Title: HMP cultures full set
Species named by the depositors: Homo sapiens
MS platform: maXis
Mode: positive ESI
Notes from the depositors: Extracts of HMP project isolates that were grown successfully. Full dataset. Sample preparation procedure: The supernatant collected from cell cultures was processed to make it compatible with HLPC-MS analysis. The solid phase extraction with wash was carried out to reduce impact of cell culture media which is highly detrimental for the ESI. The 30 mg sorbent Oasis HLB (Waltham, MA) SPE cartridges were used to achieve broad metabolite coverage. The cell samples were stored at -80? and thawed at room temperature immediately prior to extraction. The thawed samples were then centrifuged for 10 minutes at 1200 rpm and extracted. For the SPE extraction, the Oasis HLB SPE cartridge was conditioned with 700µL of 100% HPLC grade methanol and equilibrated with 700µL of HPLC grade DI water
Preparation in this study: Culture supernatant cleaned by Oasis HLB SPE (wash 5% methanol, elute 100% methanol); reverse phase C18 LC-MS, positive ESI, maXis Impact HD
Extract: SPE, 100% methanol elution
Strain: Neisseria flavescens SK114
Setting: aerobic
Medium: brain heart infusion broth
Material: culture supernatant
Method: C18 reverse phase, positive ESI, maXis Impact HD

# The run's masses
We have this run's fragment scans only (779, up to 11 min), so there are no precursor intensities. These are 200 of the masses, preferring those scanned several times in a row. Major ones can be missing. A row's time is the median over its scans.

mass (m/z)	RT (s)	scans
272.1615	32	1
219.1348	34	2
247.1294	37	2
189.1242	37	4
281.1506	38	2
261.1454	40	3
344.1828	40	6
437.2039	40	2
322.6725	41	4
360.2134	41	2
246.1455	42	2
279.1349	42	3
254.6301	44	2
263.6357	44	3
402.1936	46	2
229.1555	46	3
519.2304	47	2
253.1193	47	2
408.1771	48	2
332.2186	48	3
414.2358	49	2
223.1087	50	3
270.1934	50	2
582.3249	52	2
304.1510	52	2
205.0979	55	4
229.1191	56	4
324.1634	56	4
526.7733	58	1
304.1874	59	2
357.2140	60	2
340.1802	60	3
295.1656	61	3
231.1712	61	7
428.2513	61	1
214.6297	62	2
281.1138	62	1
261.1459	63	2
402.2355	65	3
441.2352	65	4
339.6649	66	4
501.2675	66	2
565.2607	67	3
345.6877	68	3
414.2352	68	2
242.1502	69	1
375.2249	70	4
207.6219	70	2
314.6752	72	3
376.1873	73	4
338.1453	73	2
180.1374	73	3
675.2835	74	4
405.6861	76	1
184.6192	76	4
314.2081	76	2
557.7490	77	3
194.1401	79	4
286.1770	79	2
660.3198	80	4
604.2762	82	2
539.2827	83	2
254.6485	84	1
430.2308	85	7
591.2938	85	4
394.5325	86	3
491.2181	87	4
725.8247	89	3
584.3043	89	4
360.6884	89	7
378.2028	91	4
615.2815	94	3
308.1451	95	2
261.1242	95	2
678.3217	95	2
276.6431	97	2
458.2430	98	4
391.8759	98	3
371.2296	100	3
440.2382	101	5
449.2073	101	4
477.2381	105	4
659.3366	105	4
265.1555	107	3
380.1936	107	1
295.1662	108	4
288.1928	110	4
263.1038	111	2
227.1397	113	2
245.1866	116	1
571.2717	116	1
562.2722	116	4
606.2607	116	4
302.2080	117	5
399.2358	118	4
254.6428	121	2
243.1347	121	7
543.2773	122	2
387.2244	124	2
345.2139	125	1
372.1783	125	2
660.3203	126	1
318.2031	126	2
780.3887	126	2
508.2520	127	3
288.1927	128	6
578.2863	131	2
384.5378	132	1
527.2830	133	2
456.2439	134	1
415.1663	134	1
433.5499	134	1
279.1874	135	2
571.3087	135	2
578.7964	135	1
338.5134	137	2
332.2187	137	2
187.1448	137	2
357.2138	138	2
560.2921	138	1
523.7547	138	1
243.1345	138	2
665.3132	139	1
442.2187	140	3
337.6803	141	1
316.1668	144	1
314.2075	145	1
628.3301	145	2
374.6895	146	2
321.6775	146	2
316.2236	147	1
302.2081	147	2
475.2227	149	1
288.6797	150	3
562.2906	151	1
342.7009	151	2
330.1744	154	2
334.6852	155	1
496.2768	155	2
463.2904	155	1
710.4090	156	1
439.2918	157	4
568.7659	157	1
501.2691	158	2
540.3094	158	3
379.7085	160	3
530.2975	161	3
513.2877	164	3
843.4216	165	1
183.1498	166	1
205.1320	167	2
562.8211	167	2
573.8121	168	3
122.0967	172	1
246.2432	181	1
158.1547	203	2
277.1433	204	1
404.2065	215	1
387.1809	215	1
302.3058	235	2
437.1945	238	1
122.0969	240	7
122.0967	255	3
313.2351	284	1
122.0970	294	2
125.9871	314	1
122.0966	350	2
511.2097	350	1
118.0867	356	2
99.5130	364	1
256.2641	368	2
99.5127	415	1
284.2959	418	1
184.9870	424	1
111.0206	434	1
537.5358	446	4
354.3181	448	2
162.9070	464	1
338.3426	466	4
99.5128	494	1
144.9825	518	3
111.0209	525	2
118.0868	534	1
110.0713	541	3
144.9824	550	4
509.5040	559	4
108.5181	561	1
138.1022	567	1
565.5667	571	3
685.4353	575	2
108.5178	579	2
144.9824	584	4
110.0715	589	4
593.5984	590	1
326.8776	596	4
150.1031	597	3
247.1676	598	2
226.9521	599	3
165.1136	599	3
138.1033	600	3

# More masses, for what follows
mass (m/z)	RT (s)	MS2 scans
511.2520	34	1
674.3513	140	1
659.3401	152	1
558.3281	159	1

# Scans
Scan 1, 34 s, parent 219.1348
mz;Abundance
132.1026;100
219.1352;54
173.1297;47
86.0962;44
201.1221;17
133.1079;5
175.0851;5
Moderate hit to Serylleucine, CC(C)CC(NC(=O)C(N)CO)C(=O)O; C9H18N2O4 as [M+H]+. The formula is firmer than the structure. Compound class: Organic acids and derivatives / Carboxylic acids and derivatives.
Assigned peaks:
  86.0962: C5H12N+
  132.1026: C6H14NO2+
  173.1297: C8H17N2O2+
  219.1352: C9H19N2O4+ (precursor)

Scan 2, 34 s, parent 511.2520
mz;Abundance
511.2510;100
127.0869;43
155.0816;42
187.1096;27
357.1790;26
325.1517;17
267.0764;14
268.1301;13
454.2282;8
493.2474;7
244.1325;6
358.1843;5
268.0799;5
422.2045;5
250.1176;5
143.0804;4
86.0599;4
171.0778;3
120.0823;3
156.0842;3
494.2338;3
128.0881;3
[M+H]+ of C22H34N6O8; a weak lead is CC(NC(=O)C1CCCN1C(=O)CNC(=O)C1CC(O)CN1C(=O)C1CCCN1C(=O)CN)C(=O)O or something close to it. Likely class: Polypeptides.
Assigned peaks:
  86.0599: C4H8NO+
  127.0869: C6H11N2O+
  155.0816: C7H11N2O2+
  267.0764: C15H11N2O3+
  268.1301: C12H18N3O4+
  325.1517: C14H21N4O5+
  422.2045: C19H28N5O6+
  454.2282: C20H32N5O7+
  511.2510: C22H35N6O8+ (precursor)

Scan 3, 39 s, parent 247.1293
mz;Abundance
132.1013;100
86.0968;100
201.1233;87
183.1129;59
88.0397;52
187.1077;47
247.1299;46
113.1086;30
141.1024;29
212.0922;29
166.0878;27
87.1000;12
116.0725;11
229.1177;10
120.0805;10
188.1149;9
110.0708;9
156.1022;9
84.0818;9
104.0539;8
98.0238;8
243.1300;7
C10H18N2O5, seen as [M+H]+. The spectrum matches aspartylleucine, CC(C)CC(NC(=O)C(N)CC(=O)O)C(=O)O (MSI level 2). Stereochemistry is not determined. Class: Organic acids and derivatives / Carboxylic acids and derivatives.
Assigned peaks:
  84.0818: C5H10N+
  86.0968: C5H12N+
  88.0397: C3H6NO2+
  98.0238: C4H4NO2+
  120.0805: C8H10N+
  132.1013: C6H14NO2+
  141.1024: C7H13N2O+
  156.1022: C8H14NO2+
  183.1129: C9H15N2O2+
  187.1077: C8H15N2O3+
  201.1233: C9H17N2O3+
  212.0922: C10H14NO4+
  229.1177: C10H17N2O4+
  247.1299: C10H19N2O5+ (precursor)

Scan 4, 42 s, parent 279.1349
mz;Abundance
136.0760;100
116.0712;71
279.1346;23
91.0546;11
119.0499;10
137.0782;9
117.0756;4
Putatively tyrosyl-proline (C14H18N2O4, [M+H]+): NC(Cc1ccc(O)cc1)C(=O)N1CCCC1C(=O)O. Class: Organic acids and derivatives / Carboxylic acids and derivatives.
Assigned peaks:
  91.0546: C7H7+ benzyl/tropylium
  116.0712: C5H10NO2+ (piece *N1CCCC1C(=O)O)
  119.0499: C8H7O+
  136.0760: C8H10NO+ tyrosine immonium
  279.1346: C14H19N2O4+ (precursor)

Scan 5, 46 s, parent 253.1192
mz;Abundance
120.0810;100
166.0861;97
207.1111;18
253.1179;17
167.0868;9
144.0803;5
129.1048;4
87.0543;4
[M+H]+ of C12H16N2O4; a weak lead is Ser-phe, NC(CO)C(=O)NC(Cc1ccccc1)C(=O)O or something close to it. Likely class: Carboxylic acids and derivatives.
Assigned peaks:
  120.0810: C8H10N+
  144.0803: C10H10N+
  166.0861: C9H12NO2+
  253.1179: C12H17N2O4+ (precursor)

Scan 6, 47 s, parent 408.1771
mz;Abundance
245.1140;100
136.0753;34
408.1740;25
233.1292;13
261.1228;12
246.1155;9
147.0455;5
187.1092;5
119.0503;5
[M+H]+ of C19H25N3O7; probably Tyr-Pro-Glu, NC(Cc1ccc(O)cc1)C(=O)N1CCCC1C(=O)NC(CCC(=O)O)C(=O)O or a near isomer. Likely class: Polypeptides.
Assigned peaks:
  119.0503: C8H7O+
  136.0753: C8H10NO+
  233.1292: C13H17N2O2+
  245.1140: C10H17N2O5+
  261.1228: C14H17N2O3+
  408.1740: C19H26N3O7+ (precursor)

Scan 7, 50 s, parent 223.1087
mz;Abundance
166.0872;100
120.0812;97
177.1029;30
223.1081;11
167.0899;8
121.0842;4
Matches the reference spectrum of Glycyl-L-phenylalanine. Formula C11H14N2O3, ion [M+H]+, structure NCC(=O)NC(Cc1ccccc1)C(=O)O. Class: Carboxylic acids and derivatives.
Assigned peaks:
  120.0812: C8H10N+ phenylalanine immonium
  166.0872: C9H12NO2+ (piece *NC(Cc1ccccc1)C(=O)O)
  177.1029: C10H13N2O+
  223.1081: C11H15N2O3+ (precursor)

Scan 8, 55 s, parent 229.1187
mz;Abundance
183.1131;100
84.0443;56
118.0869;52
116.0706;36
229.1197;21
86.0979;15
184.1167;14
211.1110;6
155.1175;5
Tentative: Pyroglutamylvaline (C10H16N2O4, [M+H]+), CC(C)C(NC(=O)C1CCC(=O)N1)C(=O)O, or a close isomer. Belongs to Organic acids and derivatives > Carboxylic acids and derivatives.
Assigned peaks:
  84.0443: C4H6NO+
  116.0706: C5H10NO2+
  118.0869: C5H12NO2+
  155.1175: C8H15N2O+
  183.1131: C9H15N2O2+
  229.1197: C10H17N2O4+ (precursor)

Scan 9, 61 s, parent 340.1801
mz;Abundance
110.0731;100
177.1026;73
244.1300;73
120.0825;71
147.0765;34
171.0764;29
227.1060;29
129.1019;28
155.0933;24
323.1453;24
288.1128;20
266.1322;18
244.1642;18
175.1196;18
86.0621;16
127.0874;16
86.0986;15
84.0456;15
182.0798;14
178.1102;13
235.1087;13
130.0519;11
[M+H]+ of C18H21N5O2; a weak lead is Alogliptin, Cn1c(=O)cc(N2CCCC(N)C2)n(Cc2ccccc2C#N)c1=O or something close to it. A better scan would help confirm this.
Possible structures for C18H21N5O2 [M+H]+ (probability):
  Alogliptin, Cn1c(=O)cc(N2CCCC(N)C2)n(Cc2ccccc2C#N)c1=O 0.35
  not listed 0.65
Assigned peaks:
  127.0874: C6H11N2O+
  129.1019: C6H13N2O+
  130.0519: C8H6N2+•
  155.0933: C6H11N4O+
  171.0764: C5H9N5O2+•
  175.1196: C6H15N4O2+
  177.1026: C10H13N2O+
  178.1102: C10H14N2O+•
  182.0798: C7H10N4O2+•

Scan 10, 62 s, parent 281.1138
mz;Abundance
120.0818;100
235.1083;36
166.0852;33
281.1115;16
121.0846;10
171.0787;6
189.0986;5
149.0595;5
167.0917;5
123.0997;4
[M+H]+ of C13H16N2O5; a weak lead is Asp-Phe, NC(CC(=O)O)C(=O)NC(Cc1ccccc1)C(=O)O or something close to it. Likely class: Carboxylic acids and derivatives. A better scan would help confirm this.
Possible structures for C13H16N2O5 [M+H]+ (probability):
  Asp-Phe, NC(CC(=O)O)C(=O)NC(Cc1ccccc1)C(=O)O 0.31
  H-phe-asp-oh, NC(Cc1ccccc1)C(=O)NC(CC(=O)O)C(=O)O 0.18
  beta-aspartyl-phenylalanine, NC(CC(=O)NC(Cc1ccccc1)C(=O)O)C(=O)O 0.07
  COC(=O)NCC(=O)NC(Cc1ccccc1)C(=O)O 0.03
  not listed 0.41
Assigned peaks:
  120.0818: C8H10N+
  149.0595: C9H9O2+
  235.1083: C12H15N2O3+
  281.1115: C13H17N2O5+ (precursor)

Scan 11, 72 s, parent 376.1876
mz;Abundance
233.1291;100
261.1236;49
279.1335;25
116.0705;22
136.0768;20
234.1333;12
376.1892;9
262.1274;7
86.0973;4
[M+H]+ of C19H25N3O5; probably Pro-Tyr-Pro, O=C(NC(Cc1ccc(O)cc1)C(=O)N1CCCC1C(=O)O)C1CCCN1 or a near isomer.
Assigned peaks:
  86.0973: C5H12N+
  116.0705: C5H10NO2+
  136.0768: C8H10NO+
  233.1291: C13H17N2O2+
  261.1236: C14H17N2O3+
  279.1335: C14H19N2O4+
  376.1892: C19H26N3O5+ (precursor)

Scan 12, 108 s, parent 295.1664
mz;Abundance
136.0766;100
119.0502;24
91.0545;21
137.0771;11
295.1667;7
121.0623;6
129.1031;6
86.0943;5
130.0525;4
H-Tyr-Leu-OH, CC(C)CC(NC(=O)C(N)Cc1ccc(O)cc1)C(=O)O or a close isomer (C15H22N2O4, [M+H]+). Likely class: Carboxylic acids and derivatives.
Possible structures for C15H22N2O4 [M+H]+ (probability):
  H-Tyr-Leu-OH, CC(C)CC(NC(=O)C(N)Cc1ccc(O)cc1)C(=O)O 0.39
  H-Tyr-Ile-OH, CCC(C)C(NC(=O)C(N)Cc1ccc(O)cc1)C(=O)O 0.09
  not listed 0.52
Assigned peaks:
  91.0545: C7H7+
  119.0502: C8H7O+
  129.1031: C6H13N2O+
  136.0766: C8H10NO+
  295.1667: C15H23N2O4+ (precursor)

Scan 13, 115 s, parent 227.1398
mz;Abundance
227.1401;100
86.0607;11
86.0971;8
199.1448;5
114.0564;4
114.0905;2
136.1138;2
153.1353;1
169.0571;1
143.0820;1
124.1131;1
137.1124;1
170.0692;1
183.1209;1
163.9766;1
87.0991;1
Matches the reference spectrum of cyclo(L-Leu-L-4-Hyp). Formula C11H18N2O3, ion [M+H]+, structure CC(C)CC1NC(=O)C2CC(O)CN2C1=O. No standard was run, so an isomer is possible. Compound class: Organic acids and derivatives / Carboxylic acids and derivatives.
Assigned peaks:
  86.0607: C4H8NO+
  86.0971: C5H12N+
  143.0820: C6H11N2O2+
  199.1448: C10H19N2O2+
  227.1401: C11H19N2O3+ (precursor)

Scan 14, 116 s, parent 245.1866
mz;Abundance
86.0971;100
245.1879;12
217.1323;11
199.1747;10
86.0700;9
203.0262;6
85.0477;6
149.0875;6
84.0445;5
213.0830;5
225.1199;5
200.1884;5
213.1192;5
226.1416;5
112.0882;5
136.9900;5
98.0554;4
[M+H]+ of C12H24N2O3; a weak lead is Leucylleucine, CC(C)CC(N)C(=O)NC(CC(C)C)C(=O)O or something close to it. Likely class: Carboxylic acids and derivatives.
Possible structures for C12H24N2O3 [M+H]+ (probability):
  Leucylleucine, CC(C)CC(N)C(=O)NC(CC(C)C)C(=O)O 0.32
  H-Leu-Ile-OH, CCC(C)C(NC(=O)C(N)CC(C)C)C(=O)O 0.07
  H-Ile-Leu-OH, CCC(C)C(N)C(=O)NC(CC(C)C)C(=O)O 0.03
  not listed 0.58
Assigned peaks:
  84.0445: C4H6NO+
  86.0971: C5H12N+
  245.1879: C12H25N2O3+ (precursor)

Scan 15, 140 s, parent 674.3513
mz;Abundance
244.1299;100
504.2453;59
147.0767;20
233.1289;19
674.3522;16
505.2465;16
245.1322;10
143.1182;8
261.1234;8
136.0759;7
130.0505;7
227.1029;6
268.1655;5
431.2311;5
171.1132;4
[M+H]+ of C32H47N7O9; a weak lead is CC(N)C(=O)NC(C(=O)N1CCCC1C(=O)NC(Cc1ccc(O)cc1)C(=O)N1CCCC1C(=O)NC(CCC(N)=O)C(=O)O)C(C)C or something close to it.
Assigned peaks:
  130.0505: C5H8NO3+
  136.0759: C8H10NO+
  143.1182: C7H15N2O+
  147.0767: C5H11N2O3+
  171.1132: C8H15N2O2+
  227.1029: C10H15N2O4+
  233.1289: C13H17N2O2+
  261.1234: C14H17N2O3+
  268.1655: C13H22N3O3+
  504.2453: C24H34N5O7+
  674.3522: C32H48N7O9+ (precursor)

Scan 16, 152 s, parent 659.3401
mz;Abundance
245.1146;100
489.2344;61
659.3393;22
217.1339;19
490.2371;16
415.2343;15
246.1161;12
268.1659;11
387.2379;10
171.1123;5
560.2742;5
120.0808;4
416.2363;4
[M+H]+ of C32H46N6O9; probably CC(NC(=O)C(N)C(C)C)C(=O)N1CCCC1C(=O)NC(Cc1ccccc1)C(=O)N1CCCC1C(=O)NC(CCC(=O)O)C(=O)O or a near isomer. Likely class: Carboxylic acids and derivatives.
Assigned peaks:
  120.0808: C8H10N+
  171.1123: C8H15N2O2+
  217.1339: C13H17N2O+
  268.1659: C13H22N3O3+
  489.2344: C24H33N4O7+
  560.2742: C27H38N5O8+
  659.3393: C32H47N6O9+ (precursor)

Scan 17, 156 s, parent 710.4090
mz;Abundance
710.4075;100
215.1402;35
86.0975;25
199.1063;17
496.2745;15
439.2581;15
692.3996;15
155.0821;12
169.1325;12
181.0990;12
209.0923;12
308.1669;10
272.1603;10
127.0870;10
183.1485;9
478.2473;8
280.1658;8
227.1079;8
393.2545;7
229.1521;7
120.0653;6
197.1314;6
[M+H]+ of C33H55N7O10; a weak lead is CC(C)CC(NC(=O)C(NC(=O)C1CCCN1C(=O)C(N)CCC(=O)O)C(C)C)C(=O)NCC(=O)N1CCCC1C(=O)NC(C(=O)O)C(C)C or something close to it.
Assigned peaks:
  86.0975: C5H12N+
  120.0653: C4H10NO3+
  127.0870: C6H11N2O+
  155.0821: C7H11N2O2+
  199.1063: C7H13N5O2+•
  209.0923: C10H13N2O3+
  215.1402: C10H19N2O3+
  227.1079: C15H15O2+
  272.1603: C12H22N3O4+
  280.1658: C14H22N3O3+
  308.1669: C9H22N7O5+
  393.2545: C25H33N2O2+
  496.2745: C18H38N7O9+
  692.3996: C33H54N7O9+
  710.4075: C33H56N7O10+ (precursor)

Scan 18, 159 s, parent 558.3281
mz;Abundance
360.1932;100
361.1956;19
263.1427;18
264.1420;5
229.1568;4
[M+H]+ of C29H43N5O6; a weak lead is CC(C)C(N)C(=O)NC(C(=O)N1CCCC1C(=O)N1CCCC1C(=O)NC(Cc1ccccc1)C(=O)O)C(C)C or something close to it. Likely class: Polypeptides.
Assigned peaks:
  263.1427: C19H19O+
  360.1932: C19H26N3O4+

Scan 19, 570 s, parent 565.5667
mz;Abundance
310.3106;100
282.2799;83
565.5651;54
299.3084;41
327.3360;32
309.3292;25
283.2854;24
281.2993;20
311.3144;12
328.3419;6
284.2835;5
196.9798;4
[M+H]+ of C36H72N2O2; probably N-[2-(hexadecanoylamino)ethyl]octadecanamide, CCCCCCCCCCCCCCCCCC(=O)NCCNC(=O)CCCCCCCCCCCCCCC or a near isomer. Likely class: Fatty Acyls. A better scan would help confirm this.
Assigned peaks:
  282.2799: C18H36NO+
  310.3106: C20H40NO+
  327.3360: C20H43N2O+
  565.5651: C36H73N2O2+ (precursor)

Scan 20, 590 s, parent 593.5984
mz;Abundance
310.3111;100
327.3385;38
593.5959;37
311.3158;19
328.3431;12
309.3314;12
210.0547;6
[M+H]+ of C38H76N2O2; a weak lead is CCCCCCCCCCCCCCCCCC(=O)NCCNC(=O)CCCCCCCCCCCCCCCCC or something close to it. Likely class: Fatty Acyls. A better scan would help confirm this.
Assigned peaks:
  310.3111: C20H40NO+
  327.3385: C20H43N2O+
  593.5959: C38H77N2O2+ (precursor)

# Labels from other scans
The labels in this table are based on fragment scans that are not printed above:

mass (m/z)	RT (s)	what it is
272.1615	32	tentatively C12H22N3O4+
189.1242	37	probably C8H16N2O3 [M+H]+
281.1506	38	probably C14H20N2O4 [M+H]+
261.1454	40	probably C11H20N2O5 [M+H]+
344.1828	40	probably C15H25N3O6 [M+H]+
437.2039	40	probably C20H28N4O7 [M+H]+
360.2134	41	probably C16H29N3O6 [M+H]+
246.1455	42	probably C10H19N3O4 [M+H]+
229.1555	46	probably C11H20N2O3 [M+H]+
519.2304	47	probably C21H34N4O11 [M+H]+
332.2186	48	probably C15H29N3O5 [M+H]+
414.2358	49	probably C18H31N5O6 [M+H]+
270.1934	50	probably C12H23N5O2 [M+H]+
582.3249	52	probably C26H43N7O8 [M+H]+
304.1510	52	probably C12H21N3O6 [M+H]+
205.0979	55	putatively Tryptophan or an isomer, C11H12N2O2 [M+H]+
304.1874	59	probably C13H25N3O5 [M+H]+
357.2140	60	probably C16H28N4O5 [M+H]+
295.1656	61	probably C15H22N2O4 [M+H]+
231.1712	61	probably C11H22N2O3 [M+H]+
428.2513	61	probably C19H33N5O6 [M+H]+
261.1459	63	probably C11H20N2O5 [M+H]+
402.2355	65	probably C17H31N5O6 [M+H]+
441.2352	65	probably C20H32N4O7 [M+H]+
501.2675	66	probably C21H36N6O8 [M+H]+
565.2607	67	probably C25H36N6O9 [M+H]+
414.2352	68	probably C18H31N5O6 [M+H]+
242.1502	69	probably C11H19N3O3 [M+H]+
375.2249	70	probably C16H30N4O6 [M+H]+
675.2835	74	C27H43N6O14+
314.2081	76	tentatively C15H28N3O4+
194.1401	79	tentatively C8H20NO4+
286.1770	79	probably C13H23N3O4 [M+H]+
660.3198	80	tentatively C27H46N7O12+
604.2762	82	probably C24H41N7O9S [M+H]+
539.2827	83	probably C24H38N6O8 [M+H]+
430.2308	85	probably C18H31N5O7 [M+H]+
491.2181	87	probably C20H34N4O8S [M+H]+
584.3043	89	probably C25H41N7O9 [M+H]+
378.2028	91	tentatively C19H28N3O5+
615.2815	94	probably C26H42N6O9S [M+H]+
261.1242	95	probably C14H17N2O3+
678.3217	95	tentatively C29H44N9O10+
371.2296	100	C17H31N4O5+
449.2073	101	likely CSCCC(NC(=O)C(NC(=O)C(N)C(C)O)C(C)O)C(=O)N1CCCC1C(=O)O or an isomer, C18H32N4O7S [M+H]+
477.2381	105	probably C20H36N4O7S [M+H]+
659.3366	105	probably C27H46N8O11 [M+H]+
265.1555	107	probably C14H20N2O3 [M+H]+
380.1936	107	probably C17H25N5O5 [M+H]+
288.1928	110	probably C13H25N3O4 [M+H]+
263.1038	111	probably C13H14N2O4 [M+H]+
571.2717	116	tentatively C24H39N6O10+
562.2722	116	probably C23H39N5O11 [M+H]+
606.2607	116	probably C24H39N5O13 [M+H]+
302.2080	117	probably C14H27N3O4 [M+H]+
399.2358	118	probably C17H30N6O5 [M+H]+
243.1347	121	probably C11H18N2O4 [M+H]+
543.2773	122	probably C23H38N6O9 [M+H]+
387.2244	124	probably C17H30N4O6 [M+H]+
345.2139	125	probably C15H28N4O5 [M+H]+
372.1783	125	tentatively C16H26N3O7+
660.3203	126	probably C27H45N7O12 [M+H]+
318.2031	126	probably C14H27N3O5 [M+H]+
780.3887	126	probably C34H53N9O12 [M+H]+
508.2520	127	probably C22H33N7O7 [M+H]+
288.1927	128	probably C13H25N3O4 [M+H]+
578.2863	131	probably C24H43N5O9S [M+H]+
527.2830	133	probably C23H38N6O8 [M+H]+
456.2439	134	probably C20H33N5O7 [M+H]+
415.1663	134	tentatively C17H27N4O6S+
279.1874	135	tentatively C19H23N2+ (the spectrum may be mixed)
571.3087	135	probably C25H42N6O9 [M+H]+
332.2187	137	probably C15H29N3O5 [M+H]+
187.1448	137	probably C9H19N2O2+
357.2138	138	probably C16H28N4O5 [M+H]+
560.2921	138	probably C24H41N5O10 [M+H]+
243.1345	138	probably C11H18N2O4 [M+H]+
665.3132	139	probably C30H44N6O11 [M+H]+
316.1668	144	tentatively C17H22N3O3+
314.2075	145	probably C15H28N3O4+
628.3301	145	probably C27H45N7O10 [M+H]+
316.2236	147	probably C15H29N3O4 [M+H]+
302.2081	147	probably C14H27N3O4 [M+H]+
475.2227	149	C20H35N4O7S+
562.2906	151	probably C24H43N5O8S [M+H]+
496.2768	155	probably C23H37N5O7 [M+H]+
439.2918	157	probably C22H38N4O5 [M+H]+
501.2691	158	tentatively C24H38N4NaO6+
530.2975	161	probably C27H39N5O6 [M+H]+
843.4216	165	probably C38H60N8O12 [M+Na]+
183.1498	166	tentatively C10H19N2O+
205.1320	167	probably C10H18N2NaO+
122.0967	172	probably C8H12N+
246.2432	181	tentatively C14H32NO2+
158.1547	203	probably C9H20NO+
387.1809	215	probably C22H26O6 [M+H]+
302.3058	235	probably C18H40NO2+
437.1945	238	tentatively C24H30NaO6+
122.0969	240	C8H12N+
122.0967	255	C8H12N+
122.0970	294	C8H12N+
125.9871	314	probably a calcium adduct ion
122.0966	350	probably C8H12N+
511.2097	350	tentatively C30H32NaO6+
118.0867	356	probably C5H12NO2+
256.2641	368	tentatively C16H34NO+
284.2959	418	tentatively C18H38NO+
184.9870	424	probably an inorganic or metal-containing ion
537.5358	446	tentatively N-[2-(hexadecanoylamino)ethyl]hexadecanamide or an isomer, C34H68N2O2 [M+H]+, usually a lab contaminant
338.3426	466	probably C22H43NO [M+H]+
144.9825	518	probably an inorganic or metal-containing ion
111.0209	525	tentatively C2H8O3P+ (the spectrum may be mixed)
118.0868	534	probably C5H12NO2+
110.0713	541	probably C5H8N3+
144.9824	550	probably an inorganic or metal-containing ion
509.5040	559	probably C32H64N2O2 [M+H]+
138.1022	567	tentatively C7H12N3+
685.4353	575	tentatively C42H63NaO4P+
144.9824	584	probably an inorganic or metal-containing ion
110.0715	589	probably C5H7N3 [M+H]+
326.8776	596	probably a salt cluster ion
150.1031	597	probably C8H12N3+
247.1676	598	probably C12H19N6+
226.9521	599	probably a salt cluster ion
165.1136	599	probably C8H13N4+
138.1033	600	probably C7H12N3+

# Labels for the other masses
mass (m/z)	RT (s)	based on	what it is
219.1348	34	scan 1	tentatively Serylleucine or an isomer, C9H18N2O4 [M+H]+
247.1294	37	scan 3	putatively aspartylleucine or an isomer, C10H18N2O5 [M+H]+
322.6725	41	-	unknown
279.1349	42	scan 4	putatively tyrosyl-proline, C14H18N2O4 [M+H]+
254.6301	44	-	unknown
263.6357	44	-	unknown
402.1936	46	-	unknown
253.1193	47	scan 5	tentatively Ser-phe or an isomer, C12H16N2O4 [M+H]+
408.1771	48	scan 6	likely Tyr-Pro-Glu or an isomer, C19H25N3O7 [M+H]+
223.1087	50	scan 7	putatively Glycyl-L-phenylalanine, C11H14N2O3 [M+H]+
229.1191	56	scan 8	tentatively Pyroglutamylvaline or an isomer, C10H16N2O4 [M+H]+
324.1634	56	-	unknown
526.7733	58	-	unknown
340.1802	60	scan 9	tentatively Alogliptin or an isomer, C18H21N5O2 [M+H]+
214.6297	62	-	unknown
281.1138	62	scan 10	tentatively Asp-Phe or an isomer, C13H16N2O5 [M+H]+
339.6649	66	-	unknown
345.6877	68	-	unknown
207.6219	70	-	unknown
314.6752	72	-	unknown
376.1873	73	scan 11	likely Pro-Tyr-Pro or an isomer, C19H25N3O5 [M+H]+
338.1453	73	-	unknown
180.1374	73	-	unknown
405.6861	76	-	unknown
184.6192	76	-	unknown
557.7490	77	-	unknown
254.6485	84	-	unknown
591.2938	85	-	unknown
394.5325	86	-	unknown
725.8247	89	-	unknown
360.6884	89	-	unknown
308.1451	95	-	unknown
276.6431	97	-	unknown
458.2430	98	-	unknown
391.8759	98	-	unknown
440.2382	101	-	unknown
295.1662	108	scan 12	H-Tyr-Leu-OH or an isomer, C15H22N2O4 [M+H]+
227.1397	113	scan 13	putatively cyclo(L-Leu-L-4-Hyp) or an isomer, C11H18N2O3 [M+H]+
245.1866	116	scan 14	tentatively Leucylleucine or an isomer, C12H24N2O3 [M+H]+
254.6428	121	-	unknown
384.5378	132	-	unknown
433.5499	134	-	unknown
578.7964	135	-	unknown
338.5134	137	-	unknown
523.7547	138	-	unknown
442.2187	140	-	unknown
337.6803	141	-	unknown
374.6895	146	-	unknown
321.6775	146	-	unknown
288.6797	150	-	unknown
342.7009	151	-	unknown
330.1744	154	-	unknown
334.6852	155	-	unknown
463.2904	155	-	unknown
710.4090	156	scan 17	tentatively CC(C)CC(NC(=O)C(NC(=O)C1CCCN1C(=O)C(N)CCC(=O)O)C(C)C)C(=O)NCC(=O)N1CCCC1C(=O)NC(C(=O)O)C(C)C or an isomer, C33H55N7O10 [M+H]+
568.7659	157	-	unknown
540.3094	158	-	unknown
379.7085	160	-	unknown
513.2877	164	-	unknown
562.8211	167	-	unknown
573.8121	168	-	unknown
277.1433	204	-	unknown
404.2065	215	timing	probably [M+NH4]+ of the molecule that gives 387.1809 (C22H26O6)
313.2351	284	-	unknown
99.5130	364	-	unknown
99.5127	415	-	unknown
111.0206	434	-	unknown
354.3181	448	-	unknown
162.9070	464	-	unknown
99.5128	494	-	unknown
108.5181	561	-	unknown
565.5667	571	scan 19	likely N-[2-(hexadecanoylamino)ethyl]octadecanamide or an isomer, C36H72N2O2 [M+H]+, usually a lab contaminant
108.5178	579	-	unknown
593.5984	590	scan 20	tentatively CCCCCCCCCCCCCCCCCC(=O)NCCNC(=O)CCCCCCCCCCCCCCCCC or an isomer, C38H76N2O2 [M+H]+, usually a lab contaminant
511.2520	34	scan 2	tentatively CC(NC(=O)C1CCCN1C(=O)CNC(=O)C1CC(O)CN1C(=O)C1CCCN1C(=O)CN)C(=O)O or an isomer, C22H34N6O8 [M+H]+
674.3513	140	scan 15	tentatively CC(N)C(=O)NC(C(=O)N1CCCC1C(=O)NC(Cc1ccc(O)cc1)C(=O)N1CCCC1C(=O)NC(CCC(N)=O)C(=O)O)C(C)C or an isomer, C32H47N7O9 [M+H]+
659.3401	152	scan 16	likely CC(NC(=O)C(N)C(C)C)C(=O)N1CCCC1C(=O)NC(Cc1ccccc1)C(=O)N1CCCC1C(=O)NC(CCC(=O)O)C(=O)O or an isomer, C32H46N6O9 [M+H]+
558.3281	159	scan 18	tentatively CC(C)C(N)C(=O)NC(C(=O)N1CCCC1C(=O)N1CCCC1C(=O)NC(Cc1ccccc1)C(=O)O)C(C)C or an isomer, C29H43N5O6 [M+H]+

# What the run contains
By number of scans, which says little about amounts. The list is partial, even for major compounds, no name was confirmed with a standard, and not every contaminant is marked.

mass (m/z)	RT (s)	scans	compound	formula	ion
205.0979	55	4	putatively Tryptophan or an isomer	C11H12N2O2	[M+H]+
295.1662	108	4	H-Tyr-Leu-OH or an isomer	C15H22N2O4	[M+H]+
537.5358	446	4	tentatively N-[2-(hexadecanoylamino)ethyl]hexadecanamide or an isomer, usually a lab contaminant	C34H68N2O2	[M+H]+
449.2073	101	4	likely CSCCC(NC(=O)C(NC(=O)C(N)C(C)O)C(C)O)C(=O)N1CCCC1C(=O)O or an isomer	C18H32N4O7S	[M+H]+
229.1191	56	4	tentatively Pyroglutamylvaline or an isomer	C10H16N2O4	[M+H]+
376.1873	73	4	likely Pro-Tyr-Pro or an isomer	C19H25N3O5	[M+H]+
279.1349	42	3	putatively tyrosyl-proline	C14H18N2O4	[M+H]+
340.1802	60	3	tentatively Alogliptin or an isomer	C18H21N5O2	[M+H]+
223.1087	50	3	putatively Glycyl-L-phenylalanine	C11H14N2O3	[M+H]+
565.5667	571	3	likely N-[2-(hexadecanoylamino)ethyl]octadecanamide or an isomer, usually a lab contaminant	C36H72N2O2	[M+H]+
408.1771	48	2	likely Tyr-Pro-Glu or an isomer	C19H25N3O7	[M+H]+
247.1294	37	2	putatively aspartylleucine or an isomer	C10H18N2O5	[M+H]+
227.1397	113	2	putatively cyclo(L-Leu-L-4-Hyp) or an isomer	C11H18N2O3	[M+H]+
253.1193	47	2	tentatively Ser-phe or an isomer	C12H16N2O4	[M+H]+
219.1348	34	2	tentatively Serylleucine or an isomer	C9H18N2O4	[M+H]+
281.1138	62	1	tentatively Asp-Phe or an isomer	C13H16N2O5	[M+H]+
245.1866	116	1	tentatively Leucylleucine or an isomer	C12H24N2O3	[M+H]+
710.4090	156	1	tentatively CC(C)CC(NC(=O)C(NC(=O)C1CCCN1C(=O)C(N)CCC(=O)O)C(C)C)C(=O)NCC(=O)N1CCCC1C(=O)NC(C(=O)O)C(C)C or an isomer	C33H55N7O10	[M+H]+
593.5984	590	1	tentatively CCCCCCCCCCCCCCCCCC(=O)NCCNC(=O)CCCCCCCCCCCCCCCCC or an isomer, usually a lab contaminant	C38H76N2O2	[M+H]+
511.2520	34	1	tentatively CC(NC(=O)C1CCCN1C(=O)CNC(=O)C1CC(O)CN1C(=O)C1CCCN1C(=O)CN)C(=O)O or an isomer	C22H34N6O8	[M+H]+
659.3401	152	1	likely CC(NC(=O)C(N)C(C)C)C(=O)N1CCCC1C(=O)NC(Cc1ccccc1)C(=O)N1CCCC1C(=O)NC(CCC(=O)O)C(=O)O or an isomer	C32H46N6O9	[M+H]+
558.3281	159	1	tentatively CC(C)C(N)C(=O)NC(C(=O)N1CCCC1C(=O)N1CCCC1C(=O)NC(Cc1ccccc1)C(=O)O)C(C)C or an isomer	C29H43N5O6	[M+H]+
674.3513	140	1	tentatively CC(N)C(=O)NC(C(=O)N1CCCC1C(=O)NC(Cc1ccc(O)cc1)C(=O)N1CCCC1C(=O)NC(CCC(N)=O)C(=O)O)C(C)C or an isomer	C32H47N7O9	[M+H]+